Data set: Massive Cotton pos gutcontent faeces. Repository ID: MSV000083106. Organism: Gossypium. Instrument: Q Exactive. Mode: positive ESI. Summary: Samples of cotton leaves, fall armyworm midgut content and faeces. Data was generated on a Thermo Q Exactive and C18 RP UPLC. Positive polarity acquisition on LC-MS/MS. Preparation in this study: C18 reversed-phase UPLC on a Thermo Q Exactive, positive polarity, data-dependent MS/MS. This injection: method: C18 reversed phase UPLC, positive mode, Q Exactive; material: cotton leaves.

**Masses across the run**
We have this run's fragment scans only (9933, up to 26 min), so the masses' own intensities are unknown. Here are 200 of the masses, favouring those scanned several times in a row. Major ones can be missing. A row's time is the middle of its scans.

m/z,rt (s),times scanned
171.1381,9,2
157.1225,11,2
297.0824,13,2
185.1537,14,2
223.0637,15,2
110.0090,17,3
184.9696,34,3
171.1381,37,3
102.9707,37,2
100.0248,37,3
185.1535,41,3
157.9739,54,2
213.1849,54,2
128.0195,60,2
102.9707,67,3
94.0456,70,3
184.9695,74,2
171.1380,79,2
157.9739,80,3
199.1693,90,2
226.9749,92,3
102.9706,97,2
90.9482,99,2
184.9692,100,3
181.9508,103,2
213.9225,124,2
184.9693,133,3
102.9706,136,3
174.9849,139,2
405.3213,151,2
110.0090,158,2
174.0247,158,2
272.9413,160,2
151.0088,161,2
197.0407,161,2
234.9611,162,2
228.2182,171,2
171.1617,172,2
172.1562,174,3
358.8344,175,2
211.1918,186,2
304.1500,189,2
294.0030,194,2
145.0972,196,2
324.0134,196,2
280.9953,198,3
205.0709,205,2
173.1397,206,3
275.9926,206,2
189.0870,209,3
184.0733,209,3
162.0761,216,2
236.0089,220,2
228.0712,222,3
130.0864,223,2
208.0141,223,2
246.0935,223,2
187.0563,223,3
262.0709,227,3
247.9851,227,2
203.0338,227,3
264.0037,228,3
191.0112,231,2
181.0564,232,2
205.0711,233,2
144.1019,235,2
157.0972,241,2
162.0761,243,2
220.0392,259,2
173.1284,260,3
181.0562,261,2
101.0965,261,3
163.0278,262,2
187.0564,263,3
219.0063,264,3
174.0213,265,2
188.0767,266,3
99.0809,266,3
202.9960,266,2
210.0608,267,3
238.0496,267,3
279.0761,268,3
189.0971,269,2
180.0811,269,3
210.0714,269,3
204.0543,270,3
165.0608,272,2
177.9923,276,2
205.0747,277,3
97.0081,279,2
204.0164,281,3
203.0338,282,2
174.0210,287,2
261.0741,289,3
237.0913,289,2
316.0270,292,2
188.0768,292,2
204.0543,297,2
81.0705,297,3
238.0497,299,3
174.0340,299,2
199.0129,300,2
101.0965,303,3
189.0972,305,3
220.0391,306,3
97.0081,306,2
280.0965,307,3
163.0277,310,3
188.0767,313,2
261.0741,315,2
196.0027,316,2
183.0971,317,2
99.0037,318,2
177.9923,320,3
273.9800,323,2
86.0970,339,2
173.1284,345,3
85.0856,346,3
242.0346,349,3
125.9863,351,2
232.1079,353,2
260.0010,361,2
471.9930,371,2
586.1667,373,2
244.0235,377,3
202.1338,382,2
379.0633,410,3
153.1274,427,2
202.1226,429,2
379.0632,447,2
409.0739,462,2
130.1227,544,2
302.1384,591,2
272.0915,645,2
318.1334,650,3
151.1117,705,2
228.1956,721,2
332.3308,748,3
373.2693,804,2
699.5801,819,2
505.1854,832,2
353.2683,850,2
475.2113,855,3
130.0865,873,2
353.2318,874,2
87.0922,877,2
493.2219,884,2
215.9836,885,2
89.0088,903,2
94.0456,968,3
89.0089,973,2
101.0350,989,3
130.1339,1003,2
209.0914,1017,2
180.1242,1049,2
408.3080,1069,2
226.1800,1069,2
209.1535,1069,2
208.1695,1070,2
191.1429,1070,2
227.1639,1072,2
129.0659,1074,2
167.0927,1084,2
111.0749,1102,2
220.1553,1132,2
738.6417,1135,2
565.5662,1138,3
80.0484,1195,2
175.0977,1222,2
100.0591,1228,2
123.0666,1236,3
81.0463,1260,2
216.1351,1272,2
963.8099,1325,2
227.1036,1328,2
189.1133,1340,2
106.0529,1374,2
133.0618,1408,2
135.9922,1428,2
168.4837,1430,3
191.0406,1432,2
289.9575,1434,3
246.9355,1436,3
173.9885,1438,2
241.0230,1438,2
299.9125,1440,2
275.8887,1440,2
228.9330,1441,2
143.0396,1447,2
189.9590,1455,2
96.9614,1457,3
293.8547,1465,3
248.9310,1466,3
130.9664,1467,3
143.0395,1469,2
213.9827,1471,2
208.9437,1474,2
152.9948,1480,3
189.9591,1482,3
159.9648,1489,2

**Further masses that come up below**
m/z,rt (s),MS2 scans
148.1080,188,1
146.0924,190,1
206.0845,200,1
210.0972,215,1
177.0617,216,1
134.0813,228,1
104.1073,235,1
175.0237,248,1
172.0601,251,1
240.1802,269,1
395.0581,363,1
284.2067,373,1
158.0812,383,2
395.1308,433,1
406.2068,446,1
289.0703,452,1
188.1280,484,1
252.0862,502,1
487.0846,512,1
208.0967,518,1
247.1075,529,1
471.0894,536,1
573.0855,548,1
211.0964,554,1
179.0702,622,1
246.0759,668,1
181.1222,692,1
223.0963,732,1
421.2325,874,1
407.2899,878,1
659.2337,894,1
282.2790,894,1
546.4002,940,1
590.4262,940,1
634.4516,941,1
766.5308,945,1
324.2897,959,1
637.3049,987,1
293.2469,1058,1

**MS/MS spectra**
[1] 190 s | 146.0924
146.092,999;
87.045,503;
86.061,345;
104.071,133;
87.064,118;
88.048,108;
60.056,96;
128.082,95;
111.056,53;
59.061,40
C5H11N3O2, seen as [M+H]+. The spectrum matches 4-guanidinobutanoic acid, N=C(N)NCCCC(=O)O (MSI level 2).
Peak formulas, by exact mass: 86.061: C4H8NO+ loss of CH4N2O; 87.045: C4H7O2+ (*CCCC(=O)O); 104.071: C4H10NO2+ loss of CH2N2; 111.056: C5H7N2O+ loss of H2O + NH3; 128.082: C5H10N3O+ loss of H2O; 146.092: precursor

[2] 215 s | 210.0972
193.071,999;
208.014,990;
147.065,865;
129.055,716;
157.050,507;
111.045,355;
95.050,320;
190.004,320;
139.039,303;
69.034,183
[M+NH4]+ of C7H12O6; best candidate, uncertain: Quinic acid, O=C(O)C1(O)CC(O)C(O)C(O)C1. Confidence 0.52.
Peak formulas, by exact mass: 69.034: C4H5O+; 95.050: C6H7O+; 111.045: C6H7O2+; 129.055: C6H9O3+; 139.039: C7H7O3+; 147.065: C6H11O4+ loss of CH5NO2; 157.050: C7H9O4+ loss of 2 H2O + NH3; 193.071: C7H13O6+ loss of NH3
Structure candidates for C7H12O6 [M+NH4]+, most likely first: Quinic acid, O=C(O)C1(O)CC(O)C(O)C(O)C1: 0.52; 1,2,4,5-tetrahydroxycyclohexane-1-carboxylic acid, O=C(O)C1(O)CC(O)C(O)CC1O: 0.05; 1,2,3,4-tetrahydroxycyclohexane-1-carboxylic acid, O=C(O)C1(O)CCC(O)C(O)C1O: 0.04; 2,3,5,6-tetrahydroxycyclohexane-1-carboxylic acid, O=C(O)C1C(O)C(O)CC(O)C1O: 0.03; other: 0.36

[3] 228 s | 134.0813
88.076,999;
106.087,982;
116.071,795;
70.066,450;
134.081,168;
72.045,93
Level 2: N,N-Bis(2-hydroxyethyl)formamide | C5H11NO3 | [M+H]+ | O=CN(CCO)CCO.
Peak formulas, by exact mass: 70.066: C4H8N+ loss of CH2O2 + H2O; 72.045: C3H6NO+ loss of C2H6O2; 88.076: C4H10NO+ loss of CH2O2; 106.087: C4H12NO2+ loss of CO; 116.071: C5H10NO2+ loss of H2O; 134.081: precursor

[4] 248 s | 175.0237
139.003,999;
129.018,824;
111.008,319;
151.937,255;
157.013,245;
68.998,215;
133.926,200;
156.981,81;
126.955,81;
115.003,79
[M+H-H2O]+ of C6H8O7; best candidate, uncertain: Citric acid, O=C(O)CC(O)(CC(=O)O)C(=O)O. Confidence 0.64.
Peak formulas, by exact mass: 68.998: C3HO2+; 111.008: C5H3O3+ loss of CH2O2 + H2O; 115.003: C4H3O4+ loss of C2H4O2; 129.018: C5H5O4+ loss of CH2O2; 157.013: C6H5O5+ loss of H2O
Structure candidates, most likely first: Citric acid, O=C(O)CC(O)(CC(=O)O)C(=O)O as [M+H-H2O]+: 0.64; Aconitic acid, O=C(O)C=C(CC(=O)O)C(=O)O as [M+H]+: 0.08; other: 0.28

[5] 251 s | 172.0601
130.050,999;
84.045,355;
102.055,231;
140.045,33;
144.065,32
[M+H-H2O]+ of C7H11NO5; best candidate, uncertain: N-acetyl-dl-glutamic acid, CC(=O)NC(CCC(=O)O)C(=O)O. Confidence 0.65.
Peak formulas, by exact mass: 84.045: C4H6NO+ loss of C3H4O3; 102.055: C4H8NO2+ loss of C3H2O2; 130.050: C5H8NO3+ loss of C2H2O
Structure candidates for C7H11NO5 [M+H-H2O]+, most likely first: N-acetyl-dl-glutamic acid, CC(=O)NC(CCC(=O)O)C(=O)O: 0.65; other: 0.35

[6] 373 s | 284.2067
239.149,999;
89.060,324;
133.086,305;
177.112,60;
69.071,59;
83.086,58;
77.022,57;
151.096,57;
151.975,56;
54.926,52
[M+NH4]+ of C12H26O6; best candidate, uncertain: 3,6,9,12,15-Pentaoxaheptadecan-1-ol, CCOCCOCCOCCOCCOCCO. Confidence 0.52.
Peak formulas, by exact mass: 69.071: C5H9+; 83.086: C6H11+; 89.060: C4H9O2+; 133.086: C6H13O3+; 239.149: C10H23O6+ loss of C2H7N
Structure candidates for C12H26O6 [M+NH4]+, most likely first: 3,6,9,12,15-Pentaoxaheptadecan-1-ol, CCOCCOCCOCCOCCOCCO: 0.52; other: 0.48

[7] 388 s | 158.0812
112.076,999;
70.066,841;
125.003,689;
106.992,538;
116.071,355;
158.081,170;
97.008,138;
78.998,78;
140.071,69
[M+H]+ of C7H11NO3, probably N-acetylproline, CC(=O)N1CCCC1C(=O)O. Confidence 0.79.
Peak formulas, by exact mass: 70.066: C4H8N+ pyrrolinium (proline/pyrrolidine immonium); 112.076: C6H10NO+ loss of CH2O2; 116.071: C5H10NO2+ loss of C2H2O; 140.071: C7H10NO2+ loss of H2O; 158.081: precursor
Structure candidates for C7H11NO3 [M+H]+, most likely first: N-acetylproline, CC(=O)N1CCCC1C(=O)O: 0.79; 2-acetamidopent-4-enoic acid, C=CCC(NC(C)=O)C(=O)O: 0.03; other: 0.18

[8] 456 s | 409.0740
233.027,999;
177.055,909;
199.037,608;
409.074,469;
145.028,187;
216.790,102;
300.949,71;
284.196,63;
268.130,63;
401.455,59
[M+Na]+ of C16H18O11: O-Feruloylgalactaric acid, COc1cc(C=CC(=O)OC(C(=O)O)C(O)C(O)C(O)C(=O)O)ccc1O, or an isomer much like it. Confidence 0.95.
Peak formulas, by exact mass: 145.028: C9H5O2+; 177.055: C10H9O3+; 199.037: C10H8NaO3+; 233.027: C6H10NaO8+; 409.074: precursor
Structure candidates for C16H18O11 [M+Na]+, most likely first: O-Feruloylgalactaric acid, COc1cc(C=CC(=O)OC(C(=O)O)C(O)C(O)C(O)C(=O)O)ccc1O: 0.47; other: 0.53

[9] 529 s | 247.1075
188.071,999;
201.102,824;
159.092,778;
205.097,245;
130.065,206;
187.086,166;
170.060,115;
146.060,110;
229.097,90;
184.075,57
[M+H]+ of N-Acetyltryptophan (C13H14N2O3); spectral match. CC(O)=NC(Cc1c[nH]c2ccccc12)C(=O)O.
Peak formulas, by exact mass: 130.065: C9H8N+ indolylmethyl (quinolinium); 146.060: C9H8NO+; 159.092: C10H11N2+ tryptophan immonium; 170.060: C11H8NO+ loss of C2H7NO2; 184.075: C12H10NO+ loss of CH5NO2; 187.086: C11H11N2O+ loss of C2H4O2; 188.071: C11H10NO2+ (*C(Cc1c[nH]c2ccccc12)C(=O)O); 201.102: C12H13N2O+ loss of CH2O2; 205.097: C11H13N2O2+ loss of C2H2O; 229.097: C13H13N2O2+ loss of H2O

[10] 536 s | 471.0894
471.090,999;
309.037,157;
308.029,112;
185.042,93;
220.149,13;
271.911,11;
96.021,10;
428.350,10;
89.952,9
[M+Na]+ of C21H20O11; probably Kaempferol-3-O-glucoside, O=c1c(OC2OC(CO)C(O)C(O)C2O)c(-c2ccc(O)cc2)oc2cc(O)cc(O)c12 or a near isomer. Confidence 0.81. Class: Flavonoids.
Peak formulas, by exact mass: 185.042: C6H10NaO5+; 309.037: C15H10NaO6+; 471.090: precursor

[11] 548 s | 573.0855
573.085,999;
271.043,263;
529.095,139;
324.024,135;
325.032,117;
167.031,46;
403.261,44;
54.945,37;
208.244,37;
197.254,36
[M+Na]+ of C24H22O15: Quercetin 3-O-malonylglucoside, O=C(O)CC(=O)OCC1OC(Oc2c(-c3ccc(O)c(O)c3)oc3cc(O)cc(O)c3c2=O)C(O)C(O)C1O, or an isomer much like it.

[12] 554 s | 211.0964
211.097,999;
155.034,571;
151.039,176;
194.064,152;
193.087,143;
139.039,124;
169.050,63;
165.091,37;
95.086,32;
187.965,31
[M+H]+ of C11H14O4; best candidate, uncertain: phlorisovalerophenone, CC(C)CC(=O)c1c(O)cc(O)cc1O. Confidence 0.62.
Peak formulas, by exact mass: 95.086: C7H11+; 139.039: C7H7O3+ loss of C4H8O; 151.039: C8H7O3+ loss of C3H8O; 155.034: C7H7O4+ loss of C4H8; 165.091: C10H13O2+ loss of CH2O2; 169.050: C8H9O4+ loss of C3H6; 193.087: C11H13O3+ loss of H2O; 211.097: precursor
Structure candidates for C11H14O4 [M+H]+, most likely first: phlorisovalerophenone, CC(C)CC(=O)c1c(O)cc(O)cc1O: 0.62; 3-methyl-1-(2,4,6-trihydroxyphenyl)butan-2-one, CC(C)C(=O)Cc1c(O)cc(O)cc1O: 0.10; 2-methylbutanoyl phloroglucinol, CCC(C)C(=O)c1c(O)cc(O)cc1O: 0.04; other: 0.24

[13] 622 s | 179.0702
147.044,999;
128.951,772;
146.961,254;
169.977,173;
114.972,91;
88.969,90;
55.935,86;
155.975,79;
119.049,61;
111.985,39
[M+H]+ of C10H10O3; best candidate, uncertain: Methyl 4-hydroxycinnamate, COC(=O)C=Cc1ccc(O)cc1. Much of the strong signal is not assigned to this ion.

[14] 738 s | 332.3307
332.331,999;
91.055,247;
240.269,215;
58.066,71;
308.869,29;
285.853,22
[M]+ of C23H42N: Benzyl-dimethyl-tetradecylammonium, CCCCCCCCCCCCCC[N+](C)(C)Cc1ccccc1, or an isomer much like it. Confidence 0.96.
Peak formulas, by exact mass: 58.066: C3H8N+; 91.055: C7H7+; 240.269: C16H34N+ loss of C7H8; 332.331: precursor

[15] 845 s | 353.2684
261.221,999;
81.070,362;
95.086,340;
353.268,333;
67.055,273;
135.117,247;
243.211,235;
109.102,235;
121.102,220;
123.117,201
[M+H]+ of MG 18:3, C21H36O4. Confidence 0.93.
Peak formulas, by exact mass: 67.055: C5H7+; 81.070: C6H9+; 95.086: C7H11+; 109.102: C8H13+; 121.102: C9H13+; 123.117: C9H15+; 135.117: C10H15+; 243.211: C18H27+; 261.221: C18H29O+ loss of C3H8O3; 353.268: precursor

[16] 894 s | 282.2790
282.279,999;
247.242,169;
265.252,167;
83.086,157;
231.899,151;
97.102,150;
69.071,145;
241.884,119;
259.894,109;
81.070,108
Probably FA 18:1 amide, C18H35NO, as [M+H]+. Confidence 0.75.
Peak formulas, by exact mass: 69.071: C5H9+; 81.070: C6H9+; 83.086: C6H11+; 97.102: C7H13+; 247.242: C18H31+ loss of H2O + NH3; 282.279: precursor

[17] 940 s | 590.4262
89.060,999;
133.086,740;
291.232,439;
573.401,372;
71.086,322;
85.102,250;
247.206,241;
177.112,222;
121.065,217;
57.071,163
Tentatively CCCCCCCCCc1ccc(OCCOCCOCCOCCOCCOCCOCCOCCO)cc1 or a related isomer (C31H56O9, [M+NH4]+). Confidence 0.53.
Peak formulas, by exact mass: 57.071: C4H9+; 71.086: C5H11+; 85.102: C6H13+; 121.065: C8H9O+; 247.206: C17H27O+; 573.401: C31H57O9+ loss of NH3
Structure candidates for C31H56O9 [M+NH4]+, most likely first: CCCCCCCCCc1ccc(OCCOCCOCCOCCOCCOCCOCCOCCO)cc1: 0.42; CCCCCCC(C)(C)c1ccc(OCCOCCOCCOCCOCCOCCOCCOCCO)cc1: 0.07; CCC(C)CCC(CC)c1ccc(OCCOCCOCCOCCOCCOCCOCCOCCO)cc1: 0.03; other: 0.48

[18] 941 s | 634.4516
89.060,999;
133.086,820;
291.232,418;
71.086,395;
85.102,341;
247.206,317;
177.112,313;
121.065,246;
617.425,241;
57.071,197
Nonoxynol-9, C33H60O10, [M+NH4]+, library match (level 2). SMILES CCCCCCCCCc1ccc(OCCOCCOCCOCCOCCOCCOCCOCCOCCO)cc1.
Peak formulas, by exact mass: 57.071: C4H9+ (*CCCC); 71.086: C5H11+ (*CCCCC); 85.102: C6H13+ (*CCCCCC); 89.060: C4H9O2+ (*CCOCCO); 121.065: C8H9O+; 133.086: C6H13O3+ (*CCOCCOCCO); 177.112: C8H17O4+ (*CCOCCOCCOCCO); 247.206: C17H27O+ (*CCOc1ccc(CCCCCCCCC)cc1)

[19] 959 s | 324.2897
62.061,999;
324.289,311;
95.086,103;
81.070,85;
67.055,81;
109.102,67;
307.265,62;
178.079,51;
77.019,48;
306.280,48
[M+H]+ of NAE 18:2, C20H37NO2. Confidence 0.95.
Peak formulas, by exact mass: 62.061: C2H8NO+; 67.055: C5H7+; 81.070: C6H9+; 95.086: C7H11+; 109.102: C8H13+; 306.280: C20H36NO+ loss of H2O; 307.265: C20H35O2+ loss of NH3; 324.289: precursor

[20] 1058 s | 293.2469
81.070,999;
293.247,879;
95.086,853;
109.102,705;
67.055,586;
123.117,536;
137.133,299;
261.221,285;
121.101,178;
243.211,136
A weak lead: FA 18:3 methyl ester, C19H32O2, [M+H]+. Confidence 0.83.
Peak formulas, by exact mass: 67.055: C5H7+; 81.070: C6H9+; 95.086: C7H11+; 109.102: C8H13+; 121.101: C9H13+; 123.117: C9H15+; 137.133: C10H17+; 243.211: C18H27+; 293.247: precursor

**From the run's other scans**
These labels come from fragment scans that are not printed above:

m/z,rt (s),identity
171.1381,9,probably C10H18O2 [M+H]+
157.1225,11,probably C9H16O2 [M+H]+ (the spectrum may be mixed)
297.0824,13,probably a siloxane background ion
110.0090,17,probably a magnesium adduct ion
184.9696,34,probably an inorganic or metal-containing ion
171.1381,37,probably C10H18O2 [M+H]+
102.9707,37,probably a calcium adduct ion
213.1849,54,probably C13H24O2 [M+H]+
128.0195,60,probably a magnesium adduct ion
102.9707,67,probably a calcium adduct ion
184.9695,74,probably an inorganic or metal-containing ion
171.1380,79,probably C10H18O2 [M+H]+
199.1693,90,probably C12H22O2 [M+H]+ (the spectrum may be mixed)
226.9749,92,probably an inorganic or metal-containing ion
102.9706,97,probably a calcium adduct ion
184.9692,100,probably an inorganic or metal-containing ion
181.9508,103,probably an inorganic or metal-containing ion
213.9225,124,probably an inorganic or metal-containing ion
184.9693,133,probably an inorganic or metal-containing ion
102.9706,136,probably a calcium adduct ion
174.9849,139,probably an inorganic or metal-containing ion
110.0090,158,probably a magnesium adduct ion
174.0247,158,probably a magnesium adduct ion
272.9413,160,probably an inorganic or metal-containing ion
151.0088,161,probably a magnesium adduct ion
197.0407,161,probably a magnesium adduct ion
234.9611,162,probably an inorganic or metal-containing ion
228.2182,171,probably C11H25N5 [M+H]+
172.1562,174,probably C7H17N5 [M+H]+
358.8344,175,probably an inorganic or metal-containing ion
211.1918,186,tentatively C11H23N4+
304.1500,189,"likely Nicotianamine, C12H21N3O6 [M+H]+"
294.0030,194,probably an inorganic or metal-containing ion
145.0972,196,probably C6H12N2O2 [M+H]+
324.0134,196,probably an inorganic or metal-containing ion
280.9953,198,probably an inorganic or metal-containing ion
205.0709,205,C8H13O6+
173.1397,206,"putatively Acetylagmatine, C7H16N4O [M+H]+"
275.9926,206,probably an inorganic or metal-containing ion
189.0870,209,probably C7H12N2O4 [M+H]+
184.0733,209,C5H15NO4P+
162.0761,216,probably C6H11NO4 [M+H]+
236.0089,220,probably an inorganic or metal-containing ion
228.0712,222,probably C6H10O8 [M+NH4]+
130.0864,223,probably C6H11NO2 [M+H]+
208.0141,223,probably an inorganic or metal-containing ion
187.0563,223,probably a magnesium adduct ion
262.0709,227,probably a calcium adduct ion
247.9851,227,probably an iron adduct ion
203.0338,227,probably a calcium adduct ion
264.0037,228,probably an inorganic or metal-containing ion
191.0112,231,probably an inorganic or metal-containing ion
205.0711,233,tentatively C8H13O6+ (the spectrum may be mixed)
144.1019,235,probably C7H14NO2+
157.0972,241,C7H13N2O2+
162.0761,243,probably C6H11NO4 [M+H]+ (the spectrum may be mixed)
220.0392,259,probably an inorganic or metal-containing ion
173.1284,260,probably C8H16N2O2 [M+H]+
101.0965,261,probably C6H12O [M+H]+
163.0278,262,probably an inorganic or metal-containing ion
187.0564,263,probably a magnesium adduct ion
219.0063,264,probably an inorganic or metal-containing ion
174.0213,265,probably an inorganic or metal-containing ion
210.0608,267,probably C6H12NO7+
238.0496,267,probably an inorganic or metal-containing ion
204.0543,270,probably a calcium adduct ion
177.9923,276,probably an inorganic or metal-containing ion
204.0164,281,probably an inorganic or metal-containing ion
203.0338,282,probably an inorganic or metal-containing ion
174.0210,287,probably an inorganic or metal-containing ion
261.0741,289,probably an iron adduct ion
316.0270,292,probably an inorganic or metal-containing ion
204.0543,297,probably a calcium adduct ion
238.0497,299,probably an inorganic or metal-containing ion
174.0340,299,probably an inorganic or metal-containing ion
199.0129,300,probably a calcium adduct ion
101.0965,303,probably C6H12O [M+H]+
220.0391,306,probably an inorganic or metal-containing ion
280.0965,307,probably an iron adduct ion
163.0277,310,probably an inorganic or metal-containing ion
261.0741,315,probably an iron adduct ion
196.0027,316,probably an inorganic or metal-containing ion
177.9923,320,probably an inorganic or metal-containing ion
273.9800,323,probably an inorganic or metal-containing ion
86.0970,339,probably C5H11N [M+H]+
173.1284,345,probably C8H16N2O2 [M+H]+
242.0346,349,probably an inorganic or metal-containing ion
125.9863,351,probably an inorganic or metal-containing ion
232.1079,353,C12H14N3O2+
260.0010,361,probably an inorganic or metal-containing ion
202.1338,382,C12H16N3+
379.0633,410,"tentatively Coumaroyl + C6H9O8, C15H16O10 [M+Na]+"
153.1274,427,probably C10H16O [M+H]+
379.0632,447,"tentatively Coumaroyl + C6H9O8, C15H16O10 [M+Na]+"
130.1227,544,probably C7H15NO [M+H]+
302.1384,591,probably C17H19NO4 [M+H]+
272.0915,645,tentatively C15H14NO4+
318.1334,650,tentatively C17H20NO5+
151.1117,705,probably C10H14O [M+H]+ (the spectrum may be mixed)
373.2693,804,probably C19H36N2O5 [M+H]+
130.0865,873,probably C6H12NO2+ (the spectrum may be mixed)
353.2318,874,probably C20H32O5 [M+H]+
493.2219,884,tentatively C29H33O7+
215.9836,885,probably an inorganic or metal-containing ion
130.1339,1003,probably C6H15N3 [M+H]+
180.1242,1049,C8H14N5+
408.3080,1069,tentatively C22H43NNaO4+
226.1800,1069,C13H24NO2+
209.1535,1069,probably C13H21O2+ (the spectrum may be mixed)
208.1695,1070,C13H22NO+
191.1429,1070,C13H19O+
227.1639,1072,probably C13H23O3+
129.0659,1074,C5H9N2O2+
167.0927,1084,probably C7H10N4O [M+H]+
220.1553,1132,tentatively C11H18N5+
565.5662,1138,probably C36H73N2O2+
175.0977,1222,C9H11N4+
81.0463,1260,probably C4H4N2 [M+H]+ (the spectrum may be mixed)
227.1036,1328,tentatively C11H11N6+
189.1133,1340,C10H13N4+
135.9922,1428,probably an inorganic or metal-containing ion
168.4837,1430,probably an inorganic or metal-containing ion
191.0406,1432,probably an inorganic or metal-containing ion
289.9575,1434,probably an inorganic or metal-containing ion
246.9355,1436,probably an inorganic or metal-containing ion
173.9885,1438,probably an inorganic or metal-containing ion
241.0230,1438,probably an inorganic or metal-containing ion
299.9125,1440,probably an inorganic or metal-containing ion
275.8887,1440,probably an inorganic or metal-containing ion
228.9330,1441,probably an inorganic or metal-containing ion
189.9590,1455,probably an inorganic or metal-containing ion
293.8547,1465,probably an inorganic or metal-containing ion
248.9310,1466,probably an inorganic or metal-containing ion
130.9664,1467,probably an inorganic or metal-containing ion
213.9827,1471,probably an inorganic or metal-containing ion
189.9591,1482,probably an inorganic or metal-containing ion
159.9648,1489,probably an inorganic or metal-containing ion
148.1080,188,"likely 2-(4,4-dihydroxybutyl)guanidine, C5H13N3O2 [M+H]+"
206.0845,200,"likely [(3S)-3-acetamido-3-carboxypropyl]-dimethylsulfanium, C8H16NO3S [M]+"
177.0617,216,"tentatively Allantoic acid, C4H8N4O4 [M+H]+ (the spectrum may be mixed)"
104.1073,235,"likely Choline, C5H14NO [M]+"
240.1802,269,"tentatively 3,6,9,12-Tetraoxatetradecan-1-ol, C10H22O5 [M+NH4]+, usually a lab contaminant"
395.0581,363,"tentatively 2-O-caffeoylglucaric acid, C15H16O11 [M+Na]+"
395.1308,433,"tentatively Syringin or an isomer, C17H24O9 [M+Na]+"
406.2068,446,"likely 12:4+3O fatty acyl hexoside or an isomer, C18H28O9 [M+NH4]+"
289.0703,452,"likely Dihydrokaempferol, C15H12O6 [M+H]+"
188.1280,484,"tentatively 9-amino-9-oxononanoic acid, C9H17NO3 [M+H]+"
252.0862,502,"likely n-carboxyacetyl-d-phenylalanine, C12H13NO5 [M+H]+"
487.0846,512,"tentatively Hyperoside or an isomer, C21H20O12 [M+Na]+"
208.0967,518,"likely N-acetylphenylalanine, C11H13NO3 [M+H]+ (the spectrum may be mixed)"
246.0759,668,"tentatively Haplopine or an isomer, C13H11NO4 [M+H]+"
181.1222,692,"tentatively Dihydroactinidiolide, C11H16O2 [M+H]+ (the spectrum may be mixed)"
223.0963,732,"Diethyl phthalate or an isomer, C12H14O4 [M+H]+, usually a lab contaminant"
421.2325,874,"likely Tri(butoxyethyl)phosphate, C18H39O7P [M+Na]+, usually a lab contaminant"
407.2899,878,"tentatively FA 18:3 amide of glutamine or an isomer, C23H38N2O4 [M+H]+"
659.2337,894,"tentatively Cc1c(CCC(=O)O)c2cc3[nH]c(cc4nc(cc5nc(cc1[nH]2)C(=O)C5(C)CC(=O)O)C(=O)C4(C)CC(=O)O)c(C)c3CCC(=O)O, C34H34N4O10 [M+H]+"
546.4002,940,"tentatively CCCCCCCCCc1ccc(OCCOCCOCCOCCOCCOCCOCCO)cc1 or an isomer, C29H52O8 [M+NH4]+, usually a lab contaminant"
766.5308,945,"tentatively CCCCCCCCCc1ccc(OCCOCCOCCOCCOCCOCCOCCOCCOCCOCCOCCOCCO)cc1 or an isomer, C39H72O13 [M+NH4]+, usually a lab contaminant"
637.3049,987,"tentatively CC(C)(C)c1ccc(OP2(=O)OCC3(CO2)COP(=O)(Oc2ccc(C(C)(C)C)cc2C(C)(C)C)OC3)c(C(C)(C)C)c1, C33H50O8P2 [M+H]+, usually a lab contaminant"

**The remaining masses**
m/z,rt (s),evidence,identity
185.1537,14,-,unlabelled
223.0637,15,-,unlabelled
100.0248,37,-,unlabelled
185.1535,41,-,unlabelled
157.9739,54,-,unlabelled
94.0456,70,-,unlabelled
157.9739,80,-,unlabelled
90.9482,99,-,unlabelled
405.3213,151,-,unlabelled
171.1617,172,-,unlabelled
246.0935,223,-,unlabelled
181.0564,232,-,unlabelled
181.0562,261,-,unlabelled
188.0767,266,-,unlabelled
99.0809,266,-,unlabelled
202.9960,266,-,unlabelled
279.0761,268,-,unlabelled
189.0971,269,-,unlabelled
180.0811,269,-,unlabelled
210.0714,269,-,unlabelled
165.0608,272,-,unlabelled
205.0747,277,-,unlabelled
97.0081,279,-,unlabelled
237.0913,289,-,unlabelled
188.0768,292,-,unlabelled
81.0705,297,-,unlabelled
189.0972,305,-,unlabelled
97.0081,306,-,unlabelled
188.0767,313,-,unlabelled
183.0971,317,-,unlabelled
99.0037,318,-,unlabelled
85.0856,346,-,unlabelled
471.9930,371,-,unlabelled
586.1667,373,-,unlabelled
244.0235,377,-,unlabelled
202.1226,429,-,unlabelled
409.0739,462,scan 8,"O-Feruloylgalactaric acid or an isomer, C16H18O11 [M+Na]+"
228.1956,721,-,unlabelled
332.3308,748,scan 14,"Benzyl-dimethyl-tetradecylammonium or an isomer, C23H42N [M]+, usually a lab contaminant"
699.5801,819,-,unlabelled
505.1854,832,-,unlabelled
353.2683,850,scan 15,"MG 18:3, C21H36O4 [M+H]+"
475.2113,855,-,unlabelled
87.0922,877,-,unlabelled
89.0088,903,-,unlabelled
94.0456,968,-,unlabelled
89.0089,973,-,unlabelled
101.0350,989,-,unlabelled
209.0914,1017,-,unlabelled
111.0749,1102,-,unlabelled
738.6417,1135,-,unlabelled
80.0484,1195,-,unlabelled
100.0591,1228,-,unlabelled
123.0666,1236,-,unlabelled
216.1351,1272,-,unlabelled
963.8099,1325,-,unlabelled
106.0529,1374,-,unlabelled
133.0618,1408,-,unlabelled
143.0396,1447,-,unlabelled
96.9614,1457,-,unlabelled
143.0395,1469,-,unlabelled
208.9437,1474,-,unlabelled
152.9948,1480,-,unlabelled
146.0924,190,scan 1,"putatively 4-guanidinobutanoic acid, C5H11N3O2 [M+H]+"
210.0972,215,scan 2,"tentatively Quinic acid, C7H12O6 [M+NH4]+"
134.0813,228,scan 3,"putatively N,N-Bis(2-hydroxyethyl)formamide, C5H11NO3 [M+H]+, usually a lab contaminant"
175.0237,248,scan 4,"tentatively Citric acid, C6H8O7 [M+H-H2O]+"
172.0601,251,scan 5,"tentatively N-acetyl-dl-glutamic acid, C7H11NO5 [M+H-H2O]+"
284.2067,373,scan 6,"tentatively 3,6,9,12,15-Pentaoxaheptadecan-1-ol, C12H26O6 [M+NH4]+, usually a lab contaminant"
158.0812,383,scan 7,"likely N-acetylproline, C7H11NO3 [M+H]+"
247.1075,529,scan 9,"putatively N-Acetyltryptophan, C13H14N2O3 [M+H]+"
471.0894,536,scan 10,"likely Kaempferol-3-O-glucoside or an isomer, C21H20O11 [M+Na]+"
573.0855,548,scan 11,"likely Quercetin 3-O-malonylglucoside or an isomer, C24H22O15 [M+Na]+"
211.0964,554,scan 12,"tentatively phlorisovalerophenone, C11H14O4 [M+H]+"
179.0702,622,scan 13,"tentatively Methyl 4-hydroxycinnamate, C10H10O3 [M+H]+ (the spectrum may be mixed)"
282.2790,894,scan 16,"likely FA 18:1 amide, C18H35NO [M+H]+, usually a lab contaminant"
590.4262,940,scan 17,"tentatively CCCCCCCCCc1ccc(OCCOCCOCCOCCOCCOCCOCCOCCO)cc1 or an isomer, C31H56O9 [M+NH4]+, usually a lab contaminant"
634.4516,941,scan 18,"putatively Nonoxynol-9, C33H60O10 [M+NH4]+, usually a lab contaminant"
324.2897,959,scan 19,"NAE 18:2, C20H37NO2 [M+H]+"
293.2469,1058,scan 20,"tentatively FA 18:3 methyl ester, C19H32O2 [M+H]+"

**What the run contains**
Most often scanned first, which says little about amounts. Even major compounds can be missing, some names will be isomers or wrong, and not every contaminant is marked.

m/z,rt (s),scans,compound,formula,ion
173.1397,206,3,putatively Acetylagmatine,C7H16N4O,[M+H]+
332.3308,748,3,"Benzyl-dimethyl-tetradecylammonium or an isomer, usually a lab contaminant",C23H42N,[M]+
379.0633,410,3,tentatively Coumaroyl + C6H9O8,C15H16O10,[M+Na]+
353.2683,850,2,MG 18:3,C21H36O4,[M+H]+
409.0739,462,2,O-Feruloylgalactaric acid or an isomer,C16H18O11,[M+Na]+
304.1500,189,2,likely Nicotianamine,C12H21N3O6,[M+H]+
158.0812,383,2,likely N-acetylproline,C7H11NO3,[M+H]+
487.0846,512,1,tentatively Hyperoside or an isomer,C21H20O12,[M+Na]+
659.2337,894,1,tentatively Cc1c(CCC(=O)O)c2cc3[nH]c(cc4nc(cc5nc(cc1[nH]2)C(=O)C5(C)CC(=O)O)C(=O)C4(C)CC(=O)O)c(C)c3CCC(=O)O,C34H34N4O10,[M+H]+
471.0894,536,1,likely Kaempferol-3-O-glucoside or an isomer,C21H20O11,[M+Na]+
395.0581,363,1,tentatively 2-O-caffeoylglucaric acid,C15H16O11,[M+Na]+
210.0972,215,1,tentatively Quinic acid,C7H12O6,[M+NH4]+
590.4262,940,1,"tentatively CCCCCCCCCc1ccc(OCCOCCOCCOCCOCCOCCOCCOCCO)cc1 or an isomer, usually a lab contaminant",C31H56O9,[M+NH4]+
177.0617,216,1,tentatively Allantoic acid (the spectrum may be mixed),C4H8N4O4,[M+H]+
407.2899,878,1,tentatively FA 18:3 amide of glutamine or an isomer,C23H38N2O4,[M+H]+
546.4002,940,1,"tentatively CCCCCCCCCc1ccc(OCCOCCOCCOCCOCCOCCOCCO)cc1 or an isomer, usually a lab contaminant",C29H52O8,[M+NH4]+
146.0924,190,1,putatively 4-guanidinobutanoic acid,C5H11N3O2,[M+H]+
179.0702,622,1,tentatively Methyl 4-hydroxycinnamate (the spectrum may be mixed),C10H10O3,[M+H]+
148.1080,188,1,"likely 2-(4,4-dihydroxybutyl)guanidine",C5H13N3O2,[M+H]+
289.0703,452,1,likely Dihydrokaempferol,C15H12O6,[M+H]+
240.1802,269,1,"tentatively 3,6,9,12-Tetraoxatetradecan-1-ol, usually a lab contaminant",C10H22O5,[M+NH4]+
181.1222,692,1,tentatively Dihydroactinidiolide (the spectrum may be mixed),C11H16O2,[M+H]+
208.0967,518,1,likely N-acetylphenylalanine (the spectrum may be mixed),C11H13NO3,[M+H]+
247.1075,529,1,putatively N-Acetyltryptophan,C13H14N2O3,[M+H]+
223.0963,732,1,"Diethyl phthalate or an isomer, usually a lab contaminant",C12H14O4,[M+H]+
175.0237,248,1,tentatively Citric acid,C6H8O7,[M+H-H2O]+
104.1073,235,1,likely Choline,C5H14NO,[M]+
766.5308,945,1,"tentatively CCCCCCCCCc1ccc(OCCOCCOCCOCCOCCOCCOCCOCCOCCOCCOCCOCCO)cc1 or an isomer, usually a lab contaminant",C39H72O13,[M+NH4]+
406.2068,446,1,likely 12:4+3O fatty acyl hexoside or an isomer,C18H28O9,[M+NH4]+
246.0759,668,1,tentatively Haplopine or an isomer,C13H11NO4,[M+H]+
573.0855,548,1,likely Quercetin 3-O-malonylglucoside or an isomer,C24H22O15,[M+Na]+
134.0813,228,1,"putatively N,N-Bis(2-hydroxyethyl)formamide, usually a lab contaminant",C5H11NO3,[M+H]+
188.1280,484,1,tentatively 9-amino-9-oxononanoic acid,C9H17NO3,[M+H]+
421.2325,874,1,"likely Tri(butoxyethyl)phosphate, usually a lab contaminant",C18H39O7P,[M+Na]+
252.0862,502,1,likely n-carboxyacetyl-d-phenylalanine,C12H13NO5,[M+H]+
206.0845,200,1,likely [(3S)-3-acetamido-3-carboxypropyl]-dimethylsulfanium,C8H16NO3S,[M]+
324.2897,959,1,NAE 18:2,C20H37NO2,[M+H]+
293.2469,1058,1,tentatively FA 18:3 methyl ester,C19H32O2,[M+H]+
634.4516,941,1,"putatively Nonoxynol-9, usually a lab contaminant",C33H60O10,[M+NH4]+
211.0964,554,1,tentatively phlorisovalerophenone,C11H14O4,[M+H]+
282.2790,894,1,"likely FA 18:1 amide, usually a lab contaminant",C18H35NO,[M+H]+
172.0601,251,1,tentatively N-acetyl-dl-glutamic acid,C7H11NO5,[M+H-H2O]+
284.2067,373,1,"tentatively 3,6,9,12,15-Pentaoxaheptadecan-1-ol, usually a lab contaminant",C12H26O6,[M+NH4]+
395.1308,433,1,tentatively Syringin or an isomer,C17H24O9,[M+Na]+
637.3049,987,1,"tentatively CC(C)(C)c1ccc(OP2(=O)OCC3(CO2)COP(=O)(Oc2ccc(C(C)(C)C)cc2C(C)(C)C)OC3)c(C(C)(C)C)c1, usually a lab contaminant",C33H50O8P2,[M+H]+